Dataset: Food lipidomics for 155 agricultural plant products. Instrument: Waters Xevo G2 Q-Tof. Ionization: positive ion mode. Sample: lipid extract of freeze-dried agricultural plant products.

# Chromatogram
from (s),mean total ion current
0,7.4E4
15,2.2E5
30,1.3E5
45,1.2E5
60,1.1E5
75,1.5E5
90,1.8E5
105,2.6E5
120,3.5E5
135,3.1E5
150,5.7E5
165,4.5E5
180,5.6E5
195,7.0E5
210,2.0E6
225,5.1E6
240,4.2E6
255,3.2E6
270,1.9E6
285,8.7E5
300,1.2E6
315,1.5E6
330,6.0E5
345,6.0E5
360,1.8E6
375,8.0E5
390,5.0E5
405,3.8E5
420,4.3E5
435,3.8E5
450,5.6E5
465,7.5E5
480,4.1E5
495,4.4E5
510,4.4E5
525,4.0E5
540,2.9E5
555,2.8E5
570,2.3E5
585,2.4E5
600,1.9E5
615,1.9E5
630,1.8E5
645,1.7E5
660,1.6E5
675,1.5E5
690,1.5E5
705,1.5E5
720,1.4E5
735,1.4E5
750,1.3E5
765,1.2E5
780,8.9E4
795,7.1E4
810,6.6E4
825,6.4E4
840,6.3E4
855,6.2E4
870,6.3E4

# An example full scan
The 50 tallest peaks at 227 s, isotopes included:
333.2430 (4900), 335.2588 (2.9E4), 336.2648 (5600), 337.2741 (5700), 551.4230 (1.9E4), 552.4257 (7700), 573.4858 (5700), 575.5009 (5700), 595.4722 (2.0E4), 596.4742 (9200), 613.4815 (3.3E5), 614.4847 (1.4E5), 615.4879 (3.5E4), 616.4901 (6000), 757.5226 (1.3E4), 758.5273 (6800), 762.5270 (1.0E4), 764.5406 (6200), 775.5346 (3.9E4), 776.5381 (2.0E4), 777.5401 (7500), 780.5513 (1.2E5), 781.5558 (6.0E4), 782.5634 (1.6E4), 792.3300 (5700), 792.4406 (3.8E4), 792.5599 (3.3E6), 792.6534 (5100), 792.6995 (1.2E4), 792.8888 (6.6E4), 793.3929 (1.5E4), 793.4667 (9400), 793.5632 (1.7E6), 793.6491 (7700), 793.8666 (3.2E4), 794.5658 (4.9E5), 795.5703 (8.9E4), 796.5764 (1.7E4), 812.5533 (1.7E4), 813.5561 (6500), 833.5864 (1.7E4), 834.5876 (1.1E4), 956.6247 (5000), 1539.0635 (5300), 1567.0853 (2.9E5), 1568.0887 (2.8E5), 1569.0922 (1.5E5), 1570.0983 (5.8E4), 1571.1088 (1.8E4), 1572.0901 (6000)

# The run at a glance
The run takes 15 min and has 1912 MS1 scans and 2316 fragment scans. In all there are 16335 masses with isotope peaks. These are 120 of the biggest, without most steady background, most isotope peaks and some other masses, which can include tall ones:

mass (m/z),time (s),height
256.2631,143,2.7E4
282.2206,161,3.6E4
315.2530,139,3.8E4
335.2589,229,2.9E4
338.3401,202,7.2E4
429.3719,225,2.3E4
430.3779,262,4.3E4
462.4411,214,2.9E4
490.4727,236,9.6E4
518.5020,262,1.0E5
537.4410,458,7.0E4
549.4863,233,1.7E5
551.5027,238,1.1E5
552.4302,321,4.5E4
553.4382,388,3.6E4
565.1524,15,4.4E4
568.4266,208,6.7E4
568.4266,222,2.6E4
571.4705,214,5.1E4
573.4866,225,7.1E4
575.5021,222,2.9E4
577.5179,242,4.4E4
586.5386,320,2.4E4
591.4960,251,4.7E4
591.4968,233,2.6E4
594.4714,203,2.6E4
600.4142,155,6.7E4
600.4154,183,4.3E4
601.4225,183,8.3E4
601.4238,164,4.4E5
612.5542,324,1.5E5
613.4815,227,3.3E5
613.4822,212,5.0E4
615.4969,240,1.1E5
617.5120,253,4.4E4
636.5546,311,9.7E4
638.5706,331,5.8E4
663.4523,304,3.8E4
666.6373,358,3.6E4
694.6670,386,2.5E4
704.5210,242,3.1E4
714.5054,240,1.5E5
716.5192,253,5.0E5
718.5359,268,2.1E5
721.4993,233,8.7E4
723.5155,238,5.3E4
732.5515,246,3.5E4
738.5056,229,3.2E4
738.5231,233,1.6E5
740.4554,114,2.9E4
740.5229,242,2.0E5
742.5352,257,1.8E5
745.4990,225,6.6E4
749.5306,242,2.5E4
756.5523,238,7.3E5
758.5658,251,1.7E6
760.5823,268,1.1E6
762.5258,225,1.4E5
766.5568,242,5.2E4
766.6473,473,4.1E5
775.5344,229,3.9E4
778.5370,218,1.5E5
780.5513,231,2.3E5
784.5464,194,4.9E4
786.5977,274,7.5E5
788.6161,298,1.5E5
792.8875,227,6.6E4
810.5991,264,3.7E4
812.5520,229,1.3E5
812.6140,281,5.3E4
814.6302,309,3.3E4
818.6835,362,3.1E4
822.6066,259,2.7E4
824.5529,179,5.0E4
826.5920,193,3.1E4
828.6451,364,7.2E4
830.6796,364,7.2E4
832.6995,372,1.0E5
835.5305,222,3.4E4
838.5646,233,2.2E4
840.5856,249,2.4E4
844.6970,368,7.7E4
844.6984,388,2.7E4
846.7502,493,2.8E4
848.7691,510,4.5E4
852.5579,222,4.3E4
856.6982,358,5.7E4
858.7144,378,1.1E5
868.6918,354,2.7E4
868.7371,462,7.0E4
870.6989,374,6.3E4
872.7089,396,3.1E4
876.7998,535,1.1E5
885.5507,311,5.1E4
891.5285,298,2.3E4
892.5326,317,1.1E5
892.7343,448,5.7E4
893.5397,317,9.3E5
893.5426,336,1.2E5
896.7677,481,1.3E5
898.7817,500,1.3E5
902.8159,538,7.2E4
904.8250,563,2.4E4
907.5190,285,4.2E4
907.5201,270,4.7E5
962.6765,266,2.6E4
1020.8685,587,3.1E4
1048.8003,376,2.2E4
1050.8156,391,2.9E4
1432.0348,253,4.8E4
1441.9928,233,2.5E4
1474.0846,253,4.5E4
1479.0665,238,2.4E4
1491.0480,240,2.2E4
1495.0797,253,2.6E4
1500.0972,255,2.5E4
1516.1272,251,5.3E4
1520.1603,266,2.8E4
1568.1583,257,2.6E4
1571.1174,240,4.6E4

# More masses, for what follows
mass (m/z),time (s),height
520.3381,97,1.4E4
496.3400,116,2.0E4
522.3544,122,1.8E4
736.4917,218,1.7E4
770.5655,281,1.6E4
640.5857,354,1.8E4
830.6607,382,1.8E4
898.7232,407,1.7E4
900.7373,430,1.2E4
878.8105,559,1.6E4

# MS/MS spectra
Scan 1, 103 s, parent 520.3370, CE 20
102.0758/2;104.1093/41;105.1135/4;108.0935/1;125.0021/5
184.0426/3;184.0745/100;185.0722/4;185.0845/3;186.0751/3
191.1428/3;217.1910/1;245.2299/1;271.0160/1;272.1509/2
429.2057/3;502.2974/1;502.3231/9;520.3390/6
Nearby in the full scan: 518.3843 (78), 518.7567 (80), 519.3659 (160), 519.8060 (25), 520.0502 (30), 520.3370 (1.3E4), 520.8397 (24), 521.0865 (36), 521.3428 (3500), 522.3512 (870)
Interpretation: C26H50NO7P, seen as [M+H]+: LPC 18:2. The chain is known only by its carbons and double bonds.

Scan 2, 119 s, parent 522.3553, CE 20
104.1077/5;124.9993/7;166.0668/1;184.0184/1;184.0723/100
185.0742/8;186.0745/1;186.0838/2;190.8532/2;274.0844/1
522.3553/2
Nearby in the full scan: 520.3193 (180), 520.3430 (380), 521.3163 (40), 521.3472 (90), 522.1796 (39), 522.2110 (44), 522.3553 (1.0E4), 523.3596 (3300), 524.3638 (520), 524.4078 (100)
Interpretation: [M+H]+ of LPC 18:1, C26H52NO7P (rule-based lipid annotation). Double-bond position and branching are not determined.
Annotated peaks: m/z 104.1077 C5H14NO+; m/z 124.9993 C2H6O4P+; m/z 184.0723 C5H15NO4P+; m/z 522.3553 C26H53NO7P+ (precursor)

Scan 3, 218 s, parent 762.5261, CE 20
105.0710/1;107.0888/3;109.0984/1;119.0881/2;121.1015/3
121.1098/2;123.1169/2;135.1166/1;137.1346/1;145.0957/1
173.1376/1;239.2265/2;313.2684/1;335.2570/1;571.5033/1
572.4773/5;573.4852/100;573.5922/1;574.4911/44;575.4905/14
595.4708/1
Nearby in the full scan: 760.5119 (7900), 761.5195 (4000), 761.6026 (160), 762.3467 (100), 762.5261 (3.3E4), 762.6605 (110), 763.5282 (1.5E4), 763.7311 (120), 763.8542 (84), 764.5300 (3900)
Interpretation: Level 3: PG 34:3 | C40H73O10P | [M+NH4]+. Sum composition; the individual chains are not resolved.
Annotated peaks: m/z 572.4773 C33H67NO4P+ (loss of C7H10O6); m/z 573.4852 C37H65O4+

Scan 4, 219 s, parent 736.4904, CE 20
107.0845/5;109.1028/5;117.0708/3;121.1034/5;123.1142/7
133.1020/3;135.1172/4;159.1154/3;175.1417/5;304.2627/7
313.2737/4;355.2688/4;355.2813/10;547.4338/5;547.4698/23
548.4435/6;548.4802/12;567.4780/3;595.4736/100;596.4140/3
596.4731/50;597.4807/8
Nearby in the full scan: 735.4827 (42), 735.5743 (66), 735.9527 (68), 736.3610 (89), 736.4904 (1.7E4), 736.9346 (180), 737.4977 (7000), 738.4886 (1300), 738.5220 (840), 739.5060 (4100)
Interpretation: PE 36:6, C41H70NO8P, [M+H]+; phosphatidylethanolamine by its class-specific fragments.
Annotated peaks: m/z 107.0845 C8H11+; m/z 304.2627 C20H34NO+; m/z 313.2737 C19H37O3+; m/z 547.4338 C34H59O5+ (loss of C7H12NO3P); m/z 547.4698 C35H63O4+ (loss of C6H8NO4P); m/z 595.4736 C39H63O4+ (loss of C2H8NO4P)

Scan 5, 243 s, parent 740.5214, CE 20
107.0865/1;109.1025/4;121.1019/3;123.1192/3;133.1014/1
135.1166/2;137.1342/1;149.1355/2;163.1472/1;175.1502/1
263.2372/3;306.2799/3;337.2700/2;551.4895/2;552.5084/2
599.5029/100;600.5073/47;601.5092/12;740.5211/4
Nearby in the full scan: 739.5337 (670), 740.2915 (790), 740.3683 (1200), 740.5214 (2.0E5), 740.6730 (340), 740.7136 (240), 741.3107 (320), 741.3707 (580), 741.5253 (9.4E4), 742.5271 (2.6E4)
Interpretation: Lipid: PE 36:4 (C41H74NO8P, [M+H]+). Only the total of carbons and double bonds is known.
Annotated peaks: m/z 109.1025 C8H13+; m/z 599.5029 C39H67O4+ (loss of C2H8NO4P); m/z 740.5211 C41H75NO8P+ (precursor)

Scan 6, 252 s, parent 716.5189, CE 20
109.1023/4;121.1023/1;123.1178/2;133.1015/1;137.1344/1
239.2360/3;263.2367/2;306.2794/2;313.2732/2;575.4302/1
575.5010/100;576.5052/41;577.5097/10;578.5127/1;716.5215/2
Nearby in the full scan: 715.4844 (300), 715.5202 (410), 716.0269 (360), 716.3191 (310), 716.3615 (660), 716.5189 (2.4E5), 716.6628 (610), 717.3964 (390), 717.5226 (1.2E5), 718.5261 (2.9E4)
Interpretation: Lipid: PE 34:2 (C39H74NO8P, [M+H]+). Only the total of carbons and double bonds is known.
Annotated peaks: m/z 109.1023 C8H13+; m/z 575.5010 C37H67O4+ (loss of C2H8NO4P); m/z 716.5215 C39H75NO8P+ (precursor)

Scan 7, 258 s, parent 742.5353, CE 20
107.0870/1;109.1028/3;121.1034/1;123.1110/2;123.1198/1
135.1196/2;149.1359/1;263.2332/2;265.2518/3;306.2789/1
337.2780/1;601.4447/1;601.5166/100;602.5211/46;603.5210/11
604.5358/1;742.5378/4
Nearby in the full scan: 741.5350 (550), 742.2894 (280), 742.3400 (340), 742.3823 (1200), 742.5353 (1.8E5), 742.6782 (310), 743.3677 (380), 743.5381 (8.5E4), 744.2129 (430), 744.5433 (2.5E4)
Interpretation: PE 36:3, C41H76NO8P, [M+H]+; phosphatidylethanolamine by its class-specific fragments. Only the total of carbons and double bonds is known.
Annotated peaks: m/z 601.5166 C39H69O4+ (loss of C2H8NO4P); m/z 742.5378 C41H77NO8P+ (precursor)

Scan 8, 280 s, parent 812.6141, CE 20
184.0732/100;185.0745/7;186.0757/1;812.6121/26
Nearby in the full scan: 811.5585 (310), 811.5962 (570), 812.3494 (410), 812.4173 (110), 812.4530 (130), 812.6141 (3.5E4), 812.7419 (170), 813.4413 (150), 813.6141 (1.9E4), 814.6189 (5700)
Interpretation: Lipid PC 38:3 (C46H86NO8P, [M+H]+); chains and positions are not fixed.
Annotated peaks: m/z 184.0732 C5H15NO4P+; m/z 812.6121 C46H87NO8P+ (precursor)

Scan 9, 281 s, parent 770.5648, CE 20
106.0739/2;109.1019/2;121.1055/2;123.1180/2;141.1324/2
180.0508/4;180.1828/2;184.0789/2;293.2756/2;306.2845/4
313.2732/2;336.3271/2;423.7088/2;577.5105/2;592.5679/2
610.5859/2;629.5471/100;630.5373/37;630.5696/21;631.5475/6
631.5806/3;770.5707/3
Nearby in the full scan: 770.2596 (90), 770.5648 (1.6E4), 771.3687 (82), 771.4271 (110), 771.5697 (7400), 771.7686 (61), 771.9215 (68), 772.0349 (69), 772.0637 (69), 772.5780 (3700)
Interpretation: Level 3: PE 38:3 | C43H80NO8P | [M+H]+. Sum composition; the individual chains are not resolved.
Annotated peaks: m/z 629.5471 C41H73O4+ (loss of C2H8NO4P); m/z 770.5707 C43H81NO8P+ (precursor)

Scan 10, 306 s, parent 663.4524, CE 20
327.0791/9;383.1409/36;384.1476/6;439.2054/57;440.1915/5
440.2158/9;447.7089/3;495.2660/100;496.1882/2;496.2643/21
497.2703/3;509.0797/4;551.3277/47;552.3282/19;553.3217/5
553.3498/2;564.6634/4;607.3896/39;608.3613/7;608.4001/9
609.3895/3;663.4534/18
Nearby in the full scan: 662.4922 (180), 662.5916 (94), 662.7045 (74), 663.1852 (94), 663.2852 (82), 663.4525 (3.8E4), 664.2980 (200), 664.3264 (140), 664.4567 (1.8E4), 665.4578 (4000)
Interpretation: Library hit: Tris(2,4-di-tert-butylphenyl)phosphate; C42H63O4P; [M+H]+; CC(C)(C)c1ccc(OP(=O)(Oc2ccc(C(C)(C)C)cc2C(C)(C)C)Oc2ccc(C(C)(C)C)cc2C(C)(C)C)c(C(C)(C)C)c1.
Annotated peaks: m/z 383.1409 C22H24O4P+; m/z 439.2054 C26H32O4P+; m/z 495.2660 C30H40O4P+ (loss of C12H24); m/z 551.3277 C34H48O4P+ (loss of C8H16); m/z 607.3896 C38H56O4P+ (loss of C4H8); m/z 663.4534 C42H64O4P+ (precursor)

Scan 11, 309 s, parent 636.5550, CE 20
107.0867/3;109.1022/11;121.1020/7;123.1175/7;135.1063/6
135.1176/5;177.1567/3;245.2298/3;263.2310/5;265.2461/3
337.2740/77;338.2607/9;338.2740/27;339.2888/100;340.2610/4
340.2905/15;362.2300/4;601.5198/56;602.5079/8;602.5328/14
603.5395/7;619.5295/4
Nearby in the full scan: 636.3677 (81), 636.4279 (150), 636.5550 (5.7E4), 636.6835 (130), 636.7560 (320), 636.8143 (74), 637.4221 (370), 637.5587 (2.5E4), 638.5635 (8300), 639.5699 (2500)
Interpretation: [M+NH4]+ of DG 18:1_18:2, C39H70O5 (rule-based lipid annotation). Double-bond positions are not determined.
Annotated peaks: m/z 109.1022 C8H13+; m/z 121.1020 C9H13+; m/z 123.1175 C9H15+; m/z 135.1176 C10H15+; m/z 337.2740 C21H37O3+; m/z 339.2888 C21H39O3+; m/z 601.5198 C39H69O4+ (loss of H2O + NH3); m/z 619.5295 C39H71O5+ (loss of NH3)

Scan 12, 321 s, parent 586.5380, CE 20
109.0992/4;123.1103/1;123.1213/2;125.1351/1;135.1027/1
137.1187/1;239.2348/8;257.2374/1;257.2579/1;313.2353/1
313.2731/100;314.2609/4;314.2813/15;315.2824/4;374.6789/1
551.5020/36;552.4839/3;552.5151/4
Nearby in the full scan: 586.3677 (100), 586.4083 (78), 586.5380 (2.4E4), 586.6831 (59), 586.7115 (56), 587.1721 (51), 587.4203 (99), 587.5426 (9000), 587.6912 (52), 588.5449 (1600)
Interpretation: DG 16:0_16:0, C35H68O5, [M+NH4]+; diacylglycerol by its class-specific fragments. The spectrum gives chain length, not branching or attachment site.
Annotated peaks: m/z 313.2731 C19H37O3+; m/z 551.5020 C35H67O4+ (loss of H2O + NH3)

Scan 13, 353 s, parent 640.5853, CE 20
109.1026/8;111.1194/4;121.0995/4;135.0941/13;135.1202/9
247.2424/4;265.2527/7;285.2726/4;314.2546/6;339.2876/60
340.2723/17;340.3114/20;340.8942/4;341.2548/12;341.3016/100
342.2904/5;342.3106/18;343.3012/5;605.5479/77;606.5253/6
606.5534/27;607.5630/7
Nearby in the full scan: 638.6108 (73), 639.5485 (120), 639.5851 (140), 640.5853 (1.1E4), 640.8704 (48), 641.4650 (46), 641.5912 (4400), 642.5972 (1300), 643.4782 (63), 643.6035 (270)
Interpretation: The fragments point to diacylglycerol: DG 18:0_18:1, C39H74O5, [M+NH4]+.
Annotated peaks: m/z 247.2424 C18H31+; m/z 265.2527 C18H33O+; m/z 339.2876 C21H39O3+; m/z 343.3012 C24H39O+; m/z 605.5479 C39H73O4+ (loss of H2O + NH3)

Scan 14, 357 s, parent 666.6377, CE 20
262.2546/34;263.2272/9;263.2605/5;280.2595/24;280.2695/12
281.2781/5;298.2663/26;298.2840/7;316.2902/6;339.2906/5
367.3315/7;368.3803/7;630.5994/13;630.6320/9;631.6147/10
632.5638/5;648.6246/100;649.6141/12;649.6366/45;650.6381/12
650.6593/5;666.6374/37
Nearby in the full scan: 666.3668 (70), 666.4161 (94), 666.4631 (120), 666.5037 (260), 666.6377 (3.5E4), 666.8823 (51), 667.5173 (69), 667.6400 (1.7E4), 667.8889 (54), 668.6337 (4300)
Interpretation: Lipid Cer 42:1;O3 (C42H83NO4, [M+H]+); chains and positions are not fixed.
Annotated peaks: m/z 262.2546 C18H32N+; m/z 339.2906 C21H39O3+; m/z 648.6246 C42H82NO3+ (loss of H2O); m/z 649.6141 C42H81O4+ (loss of NH3); m/z 666.6374 C42H84NO4+ (precursor)

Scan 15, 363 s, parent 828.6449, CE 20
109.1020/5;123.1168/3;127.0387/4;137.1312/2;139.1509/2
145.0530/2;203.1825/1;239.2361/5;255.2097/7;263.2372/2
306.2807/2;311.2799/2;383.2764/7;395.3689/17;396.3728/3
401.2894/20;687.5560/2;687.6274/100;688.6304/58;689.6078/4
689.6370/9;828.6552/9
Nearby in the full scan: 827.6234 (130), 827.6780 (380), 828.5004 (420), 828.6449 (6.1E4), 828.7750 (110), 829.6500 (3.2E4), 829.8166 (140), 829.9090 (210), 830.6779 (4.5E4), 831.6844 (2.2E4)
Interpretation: Fragments are those of a phosphatidylethanolamine. Mass fits PE 42:2, C47H90NO8P, as [M+H]+. Sum composition; the individual chains are not resolved.
Annotated peaks: m/z 109.1020 C8H13+; m/z 239.2361 C16H31O+; m/z 255.2097 C19H27+; m/z 395.3689 C29H47+; m/z 687.6274 C45H83O4+ (loss of C2H8NO4P); m/z 689.6078 C44H81O5+ (loss of C3H10NO3P); m/z 828.6552 C47H91NO8P+ (precursor)

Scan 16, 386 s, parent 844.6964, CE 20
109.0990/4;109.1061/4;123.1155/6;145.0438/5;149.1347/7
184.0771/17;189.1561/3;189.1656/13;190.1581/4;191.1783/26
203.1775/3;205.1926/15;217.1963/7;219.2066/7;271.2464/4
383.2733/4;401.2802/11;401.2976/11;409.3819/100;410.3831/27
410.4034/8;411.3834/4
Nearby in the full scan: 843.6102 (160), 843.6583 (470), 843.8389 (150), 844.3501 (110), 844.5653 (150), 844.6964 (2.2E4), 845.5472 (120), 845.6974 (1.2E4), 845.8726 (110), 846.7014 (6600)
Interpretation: Tentatively CCCCCCCCC=CCCCCCCCC(=O)OCC1OC(OC2CCC3(C)C(=CCC4C3CCC3(C)C(C(C)CCC(C)C(C)C)CCC43)C2)C(O)C(O)C1O or a related isomer (C52H90O7, [M+NH4]+). This scan alone may not settle the call.
Annotated peaks: m/z 184.0771 C12H10NO+; m/z 190.1581 C13H20N+; m/z 191.1783 C14H23+; m/z 217.1963 C16H25+; m/z 409.3819 C30H49+; m/z 411.3834 C26H51O3+

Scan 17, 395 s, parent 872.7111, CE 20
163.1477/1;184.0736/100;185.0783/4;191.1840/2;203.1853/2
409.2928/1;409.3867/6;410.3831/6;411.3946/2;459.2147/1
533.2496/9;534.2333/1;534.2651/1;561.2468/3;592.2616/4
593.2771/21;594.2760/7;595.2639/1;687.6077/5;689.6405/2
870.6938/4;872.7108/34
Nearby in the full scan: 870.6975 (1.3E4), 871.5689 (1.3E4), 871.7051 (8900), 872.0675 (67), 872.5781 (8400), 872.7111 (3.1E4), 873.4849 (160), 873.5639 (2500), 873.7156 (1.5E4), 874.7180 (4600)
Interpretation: PC 42:1, C50H98NO8P, [M+H]+; phosphatidylcholine by its class-specific fragments.
Annotated peaks: m/z 184.0736 C5H15NO4P+; m/z 687.6077 C41H84O5P+ (loss of C9H15NO3); m/z 872.7108 C50H99NO8P+ (precursor)

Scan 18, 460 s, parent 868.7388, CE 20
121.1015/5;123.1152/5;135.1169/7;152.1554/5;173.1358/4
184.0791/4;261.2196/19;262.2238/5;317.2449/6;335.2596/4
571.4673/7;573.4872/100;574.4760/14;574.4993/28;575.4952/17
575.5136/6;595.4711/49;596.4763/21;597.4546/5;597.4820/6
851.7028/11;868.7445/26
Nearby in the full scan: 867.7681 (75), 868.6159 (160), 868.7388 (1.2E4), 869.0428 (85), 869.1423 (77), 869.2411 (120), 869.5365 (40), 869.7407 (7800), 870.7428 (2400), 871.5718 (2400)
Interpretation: [M+NH4]+ of TG 52:6, C55H94O6 (rule-based lipid annotation). Only the total of carbons and double bonds is known.
Annotated peaks: m/z 121.1015 C9H13+; m/z 135.1169 C10H15+; m/z 261.2196 C18H29O+; m/z 317.2449 C21H33O2+; m/z 335.2596 C21H35O3+; m/z 573.4872 C37H65O4+; m/z 595.4711 C39H63O4+; m/z 597.4546 C38H61O5+; m/z 868.7445 C55H98NO6+ (precursor)

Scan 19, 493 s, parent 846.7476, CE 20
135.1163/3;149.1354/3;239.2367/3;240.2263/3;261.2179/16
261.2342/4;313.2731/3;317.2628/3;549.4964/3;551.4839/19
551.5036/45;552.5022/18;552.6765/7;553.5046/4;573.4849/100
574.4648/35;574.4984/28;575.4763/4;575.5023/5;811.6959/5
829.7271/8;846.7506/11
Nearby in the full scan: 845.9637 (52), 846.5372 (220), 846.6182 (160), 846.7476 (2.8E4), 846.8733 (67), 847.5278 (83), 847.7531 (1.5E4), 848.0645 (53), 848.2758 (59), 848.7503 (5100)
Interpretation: [M+NH4]+ of TG 50:3, C53H96O6 (rule-based lipid annotation). Sum composition; the individual chains are not resolved.
Annotated peaks: m/z 551.5036 C35H67O4+; m/z 552.5022 C34H66NO4+; m/z 573.4849 C37H65O4+; m/z 829.7271 C53H97O6+ (loss of NH3); m/z 846.7506 C53H100NO6+ (precursor)

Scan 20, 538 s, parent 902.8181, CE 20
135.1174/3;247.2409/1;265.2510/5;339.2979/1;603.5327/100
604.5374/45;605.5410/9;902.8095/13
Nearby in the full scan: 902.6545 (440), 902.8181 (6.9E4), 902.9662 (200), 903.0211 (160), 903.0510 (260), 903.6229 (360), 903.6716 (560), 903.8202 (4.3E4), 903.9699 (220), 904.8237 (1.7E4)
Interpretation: triacylglycerol; TG 54:3; C57H104O6; [M+NH4]+.
Annotated peaks: m/z 265.2510 C18H33O+; m/z 603.5327 C39H71O4+; m/z 902.8095 C57H108NO6+ (precursor)

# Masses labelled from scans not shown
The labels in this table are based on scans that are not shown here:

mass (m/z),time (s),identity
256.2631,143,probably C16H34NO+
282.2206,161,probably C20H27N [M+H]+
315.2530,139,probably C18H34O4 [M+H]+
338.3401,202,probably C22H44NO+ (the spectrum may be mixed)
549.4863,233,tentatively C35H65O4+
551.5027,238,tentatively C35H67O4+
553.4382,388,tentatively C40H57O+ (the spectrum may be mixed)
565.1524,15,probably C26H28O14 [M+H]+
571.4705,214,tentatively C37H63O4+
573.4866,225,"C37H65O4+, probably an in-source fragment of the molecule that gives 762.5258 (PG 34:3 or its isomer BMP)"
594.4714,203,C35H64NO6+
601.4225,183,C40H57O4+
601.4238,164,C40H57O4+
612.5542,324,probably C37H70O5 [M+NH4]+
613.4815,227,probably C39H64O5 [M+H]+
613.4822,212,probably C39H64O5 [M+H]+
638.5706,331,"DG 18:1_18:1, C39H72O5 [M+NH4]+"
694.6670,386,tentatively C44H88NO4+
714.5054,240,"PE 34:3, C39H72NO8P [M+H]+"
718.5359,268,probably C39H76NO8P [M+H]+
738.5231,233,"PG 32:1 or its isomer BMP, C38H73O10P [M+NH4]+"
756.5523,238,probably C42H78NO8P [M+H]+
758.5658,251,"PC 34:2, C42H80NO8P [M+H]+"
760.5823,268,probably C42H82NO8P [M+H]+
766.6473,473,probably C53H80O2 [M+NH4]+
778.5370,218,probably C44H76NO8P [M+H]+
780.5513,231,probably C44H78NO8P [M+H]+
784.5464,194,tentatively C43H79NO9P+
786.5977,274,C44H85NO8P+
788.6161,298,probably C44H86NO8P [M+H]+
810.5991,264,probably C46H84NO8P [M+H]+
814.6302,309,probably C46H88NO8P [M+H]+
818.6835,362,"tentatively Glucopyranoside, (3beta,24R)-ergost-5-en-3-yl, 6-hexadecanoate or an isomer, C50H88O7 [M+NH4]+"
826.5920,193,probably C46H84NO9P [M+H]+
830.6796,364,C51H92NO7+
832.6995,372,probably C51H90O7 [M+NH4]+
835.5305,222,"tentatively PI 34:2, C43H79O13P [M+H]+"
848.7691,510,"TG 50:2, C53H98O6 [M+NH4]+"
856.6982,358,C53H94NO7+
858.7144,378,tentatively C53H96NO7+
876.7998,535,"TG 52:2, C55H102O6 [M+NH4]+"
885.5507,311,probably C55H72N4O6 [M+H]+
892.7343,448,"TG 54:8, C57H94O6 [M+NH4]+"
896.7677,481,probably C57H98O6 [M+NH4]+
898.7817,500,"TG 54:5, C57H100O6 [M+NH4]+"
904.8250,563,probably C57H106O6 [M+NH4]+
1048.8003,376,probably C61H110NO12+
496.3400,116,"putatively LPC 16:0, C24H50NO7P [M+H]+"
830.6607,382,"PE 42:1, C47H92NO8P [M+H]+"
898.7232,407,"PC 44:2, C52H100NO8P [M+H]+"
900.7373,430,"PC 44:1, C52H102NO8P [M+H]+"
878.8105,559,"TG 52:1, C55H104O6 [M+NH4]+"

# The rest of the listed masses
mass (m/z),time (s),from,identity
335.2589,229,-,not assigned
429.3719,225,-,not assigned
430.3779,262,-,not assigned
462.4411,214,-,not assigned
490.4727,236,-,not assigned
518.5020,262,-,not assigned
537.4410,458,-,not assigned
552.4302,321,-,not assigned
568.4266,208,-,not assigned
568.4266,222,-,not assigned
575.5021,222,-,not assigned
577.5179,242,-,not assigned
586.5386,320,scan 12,"DG 16:0_16:0, C35H68O5 [M+NH4]+"
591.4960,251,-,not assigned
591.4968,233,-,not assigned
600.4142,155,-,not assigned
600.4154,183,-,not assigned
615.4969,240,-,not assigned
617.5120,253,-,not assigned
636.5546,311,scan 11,"DG 18:1_18:2, C39H70O5 [M+NH4]+"
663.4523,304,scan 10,"putatively Tris(2,4-di-tert-butylphenyl)phosphate, C42H63O4P [M+H]+, usually a lab contaminant"
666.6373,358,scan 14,"Cer 42:1;O3, C42H83NO4 [M+H]+"
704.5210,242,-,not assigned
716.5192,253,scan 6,"PE 34:2, C39H74NO8P [M+H]+"
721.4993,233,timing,probably [M+H]+ of the molecule that gives 738.5231 (PG 32:1 or its isomer BMP)
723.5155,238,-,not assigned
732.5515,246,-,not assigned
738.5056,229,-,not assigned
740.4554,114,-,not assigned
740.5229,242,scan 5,"PE 36:4, C41H74NO8P [M+H]+"
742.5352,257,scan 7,"PE 36:3, C41H76NO8P [M+H]+"
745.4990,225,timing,probably [M+H]+ of the molecule that gives 762.5258 (PG 34:3 or its isomer BMP)
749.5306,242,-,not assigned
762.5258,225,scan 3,"PG 34:3 or its isomer BMP, C40H73O10P [M+NH4]+"
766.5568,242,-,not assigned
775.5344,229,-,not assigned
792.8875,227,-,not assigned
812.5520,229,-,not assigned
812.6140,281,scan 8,"PC 38:3, C46H86NO8P [M+H]+"
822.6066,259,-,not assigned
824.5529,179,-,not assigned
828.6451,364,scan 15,"PE 42:2, C47H90NO8P [M+H]+"
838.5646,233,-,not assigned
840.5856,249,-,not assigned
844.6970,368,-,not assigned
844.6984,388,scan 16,"tentatively CCCCCCCCC=CCCCCCCCC(=O)OCC1OC(OC2CCC3(C)C(=CCC4C3CCC3(C)C(C(C)CCC(C)C(C)C)CCC43)C2)C(O)C(O)C1O or an isomer, C52H90O7 [M+NH4]+"
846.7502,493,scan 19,"TG 50:3, C53H96O6 [M+NH4]+"
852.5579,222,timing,probably [M+NH4]+ of the molecule that gives 835.5305 (tentatively PI 34:2)
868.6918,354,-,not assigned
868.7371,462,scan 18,"TG 52:6, C55H94O6 [M+NH4]+"
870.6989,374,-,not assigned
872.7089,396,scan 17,"PC 42:1, C50H98NO8P [M+H]+"
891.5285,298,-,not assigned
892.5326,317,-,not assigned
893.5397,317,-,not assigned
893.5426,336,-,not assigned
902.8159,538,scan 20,"TG 54:3, C57H104O6 [M+NH4]+"
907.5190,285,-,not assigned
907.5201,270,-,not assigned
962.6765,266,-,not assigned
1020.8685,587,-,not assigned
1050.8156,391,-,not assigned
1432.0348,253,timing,probably [2M+H]+ of the molecule that gives 716.5192 (PE 34:2)
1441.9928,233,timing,probably [2M+H]+ of the molecule that gives 738.5231 (PG 32:1 or its isomer BMP)
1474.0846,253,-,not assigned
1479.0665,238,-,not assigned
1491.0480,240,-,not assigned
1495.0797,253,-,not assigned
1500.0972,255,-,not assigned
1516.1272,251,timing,probably [2M+H]+ of the molecule that gives 758.5658 (PC 34:2)
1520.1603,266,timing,probably [2M+H]+ of the molecule that gives 760.5823 (C42H82NO8P)
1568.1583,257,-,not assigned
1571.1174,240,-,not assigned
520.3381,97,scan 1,"putatively LPC 18:2, C26H50NO7P [M+H]+"
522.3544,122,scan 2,"LPC 18:1, C26H52NO7P [M+H]+"
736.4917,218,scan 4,"PE 36:6, C41H70NO8P [M+H]+"
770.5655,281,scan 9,"PE 38:3, C43H80NO8P [M+H]+"
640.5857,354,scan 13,"DG 18:0_18:1, C39H74O5 [M+NH4]+"

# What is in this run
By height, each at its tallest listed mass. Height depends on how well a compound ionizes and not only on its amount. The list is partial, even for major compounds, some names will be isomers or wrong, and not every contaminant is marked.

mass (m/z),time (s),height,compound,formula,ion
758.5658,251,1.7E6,PC 34:2,C42H80NO8P,[M+H]+
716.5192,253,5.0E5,PE 34:2,C39H74NO8P,[M+H]+
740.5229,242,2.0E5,PE 36:4,C41H74NO8P,[M+H]+
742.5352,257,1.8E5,PE 36:3,C41H76NO8P,[M+H]+
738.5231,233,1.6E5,PG 32:1 or its isomer BMP,C38H73O10P,[M+NH4]+
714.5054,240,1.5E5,PE 34:3,C39H72NO8P,[M+H]+
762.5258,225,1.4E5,PG 34:3 or its isomer BMP,C40H73O10P,[M+NH4]+
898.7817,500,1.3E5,TG 54:5,C57H100O6,[M+NH4]+
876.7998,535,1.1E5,TG 52:2,C55H102O6,[M+NH4]+
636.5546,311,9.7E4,DG 18:1_18:2,C39H70O5,[M+NH4]+
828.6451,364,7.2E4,PE 42:2,C47H90NO8P,[M+H]+
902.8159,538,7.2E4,TG 54:3,C57H104O6,[M+NH4]+
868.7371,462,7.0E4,TG 52:6,C55H94O6,[M+NH4]+
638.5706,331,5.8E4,DG 18:1_18:1,C39H72O5,[M+NH4]+
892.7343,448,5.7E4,TG 54:8,C57H94O6,[M+NH4]+
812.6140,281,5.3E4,PC 38:3,C46H86NO8P,[M+H]+
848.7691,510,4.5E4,TG 50:2,C53H98O6,[M+NH4]+
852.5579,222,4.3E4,tentatively PI 34:2,C43H79O13P,probably [M+NH4]+
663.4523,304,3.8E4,"putatively Tris(2,4-di-tert-butylphenyl)phosphate, usually a lab contaminant",C42H63O4P,[M+H]+
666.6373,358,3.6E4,Cer 42:1;O3,C42H83NO4,[M+H]+
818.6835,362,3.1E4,"tentatively Glucopyranoside, (3beta,24R)-ergost-5-en-3-yl, 6-hexadecanoate or an isomer",C50H88O7,[M+NH4]+
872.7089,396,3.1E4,PC 42:1,C50H98NO8P,[M+H]+
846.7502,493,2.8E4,TG 50:3,C53H96O6,[M+NH4]+
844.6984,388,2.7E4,tentatively CCCCCCCCC=CCCCCCCCC(=O)OCC1OC(OC2CCC3(C)C(=CCC4C3CCC3(C)C(C(C)CCC(C)C(C)C)CCC43)C2)C(O)C(O)C1O or an isomer,C52H90O7,[M+NH4]+
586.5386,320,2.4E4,DG 16:0_16:0,C35H68O5,[M+NH4]+
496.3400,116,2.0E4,putatively LPC 16:0,C24H50NO7P,[M+H]+
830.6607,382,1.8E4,PE 42:1,C47H92NO8P,[M+H]+
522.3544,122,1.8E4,LPC 18:1,C26H52NO7P,[M+H]+
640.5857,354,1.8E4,DG 18:0_18:1,C39H74O5,[M+NH4]+
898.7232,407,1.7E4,PC 44:2,C52H100NO8P,[M+H]+
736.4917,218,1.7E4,PE 36:6,C41H70NO8P,[M+H]+
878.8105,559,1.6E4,TG 52:1,C55H104O6,[M+NH4]+
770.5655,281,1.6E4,PE 38:3,C43H80NO8P,[M+H]+
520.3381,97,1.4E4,putatively LPC 18:2,C26H50NO7P,[M+H]+
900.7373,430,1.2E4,PC 44:1,C52H102NO8P,[M+H]+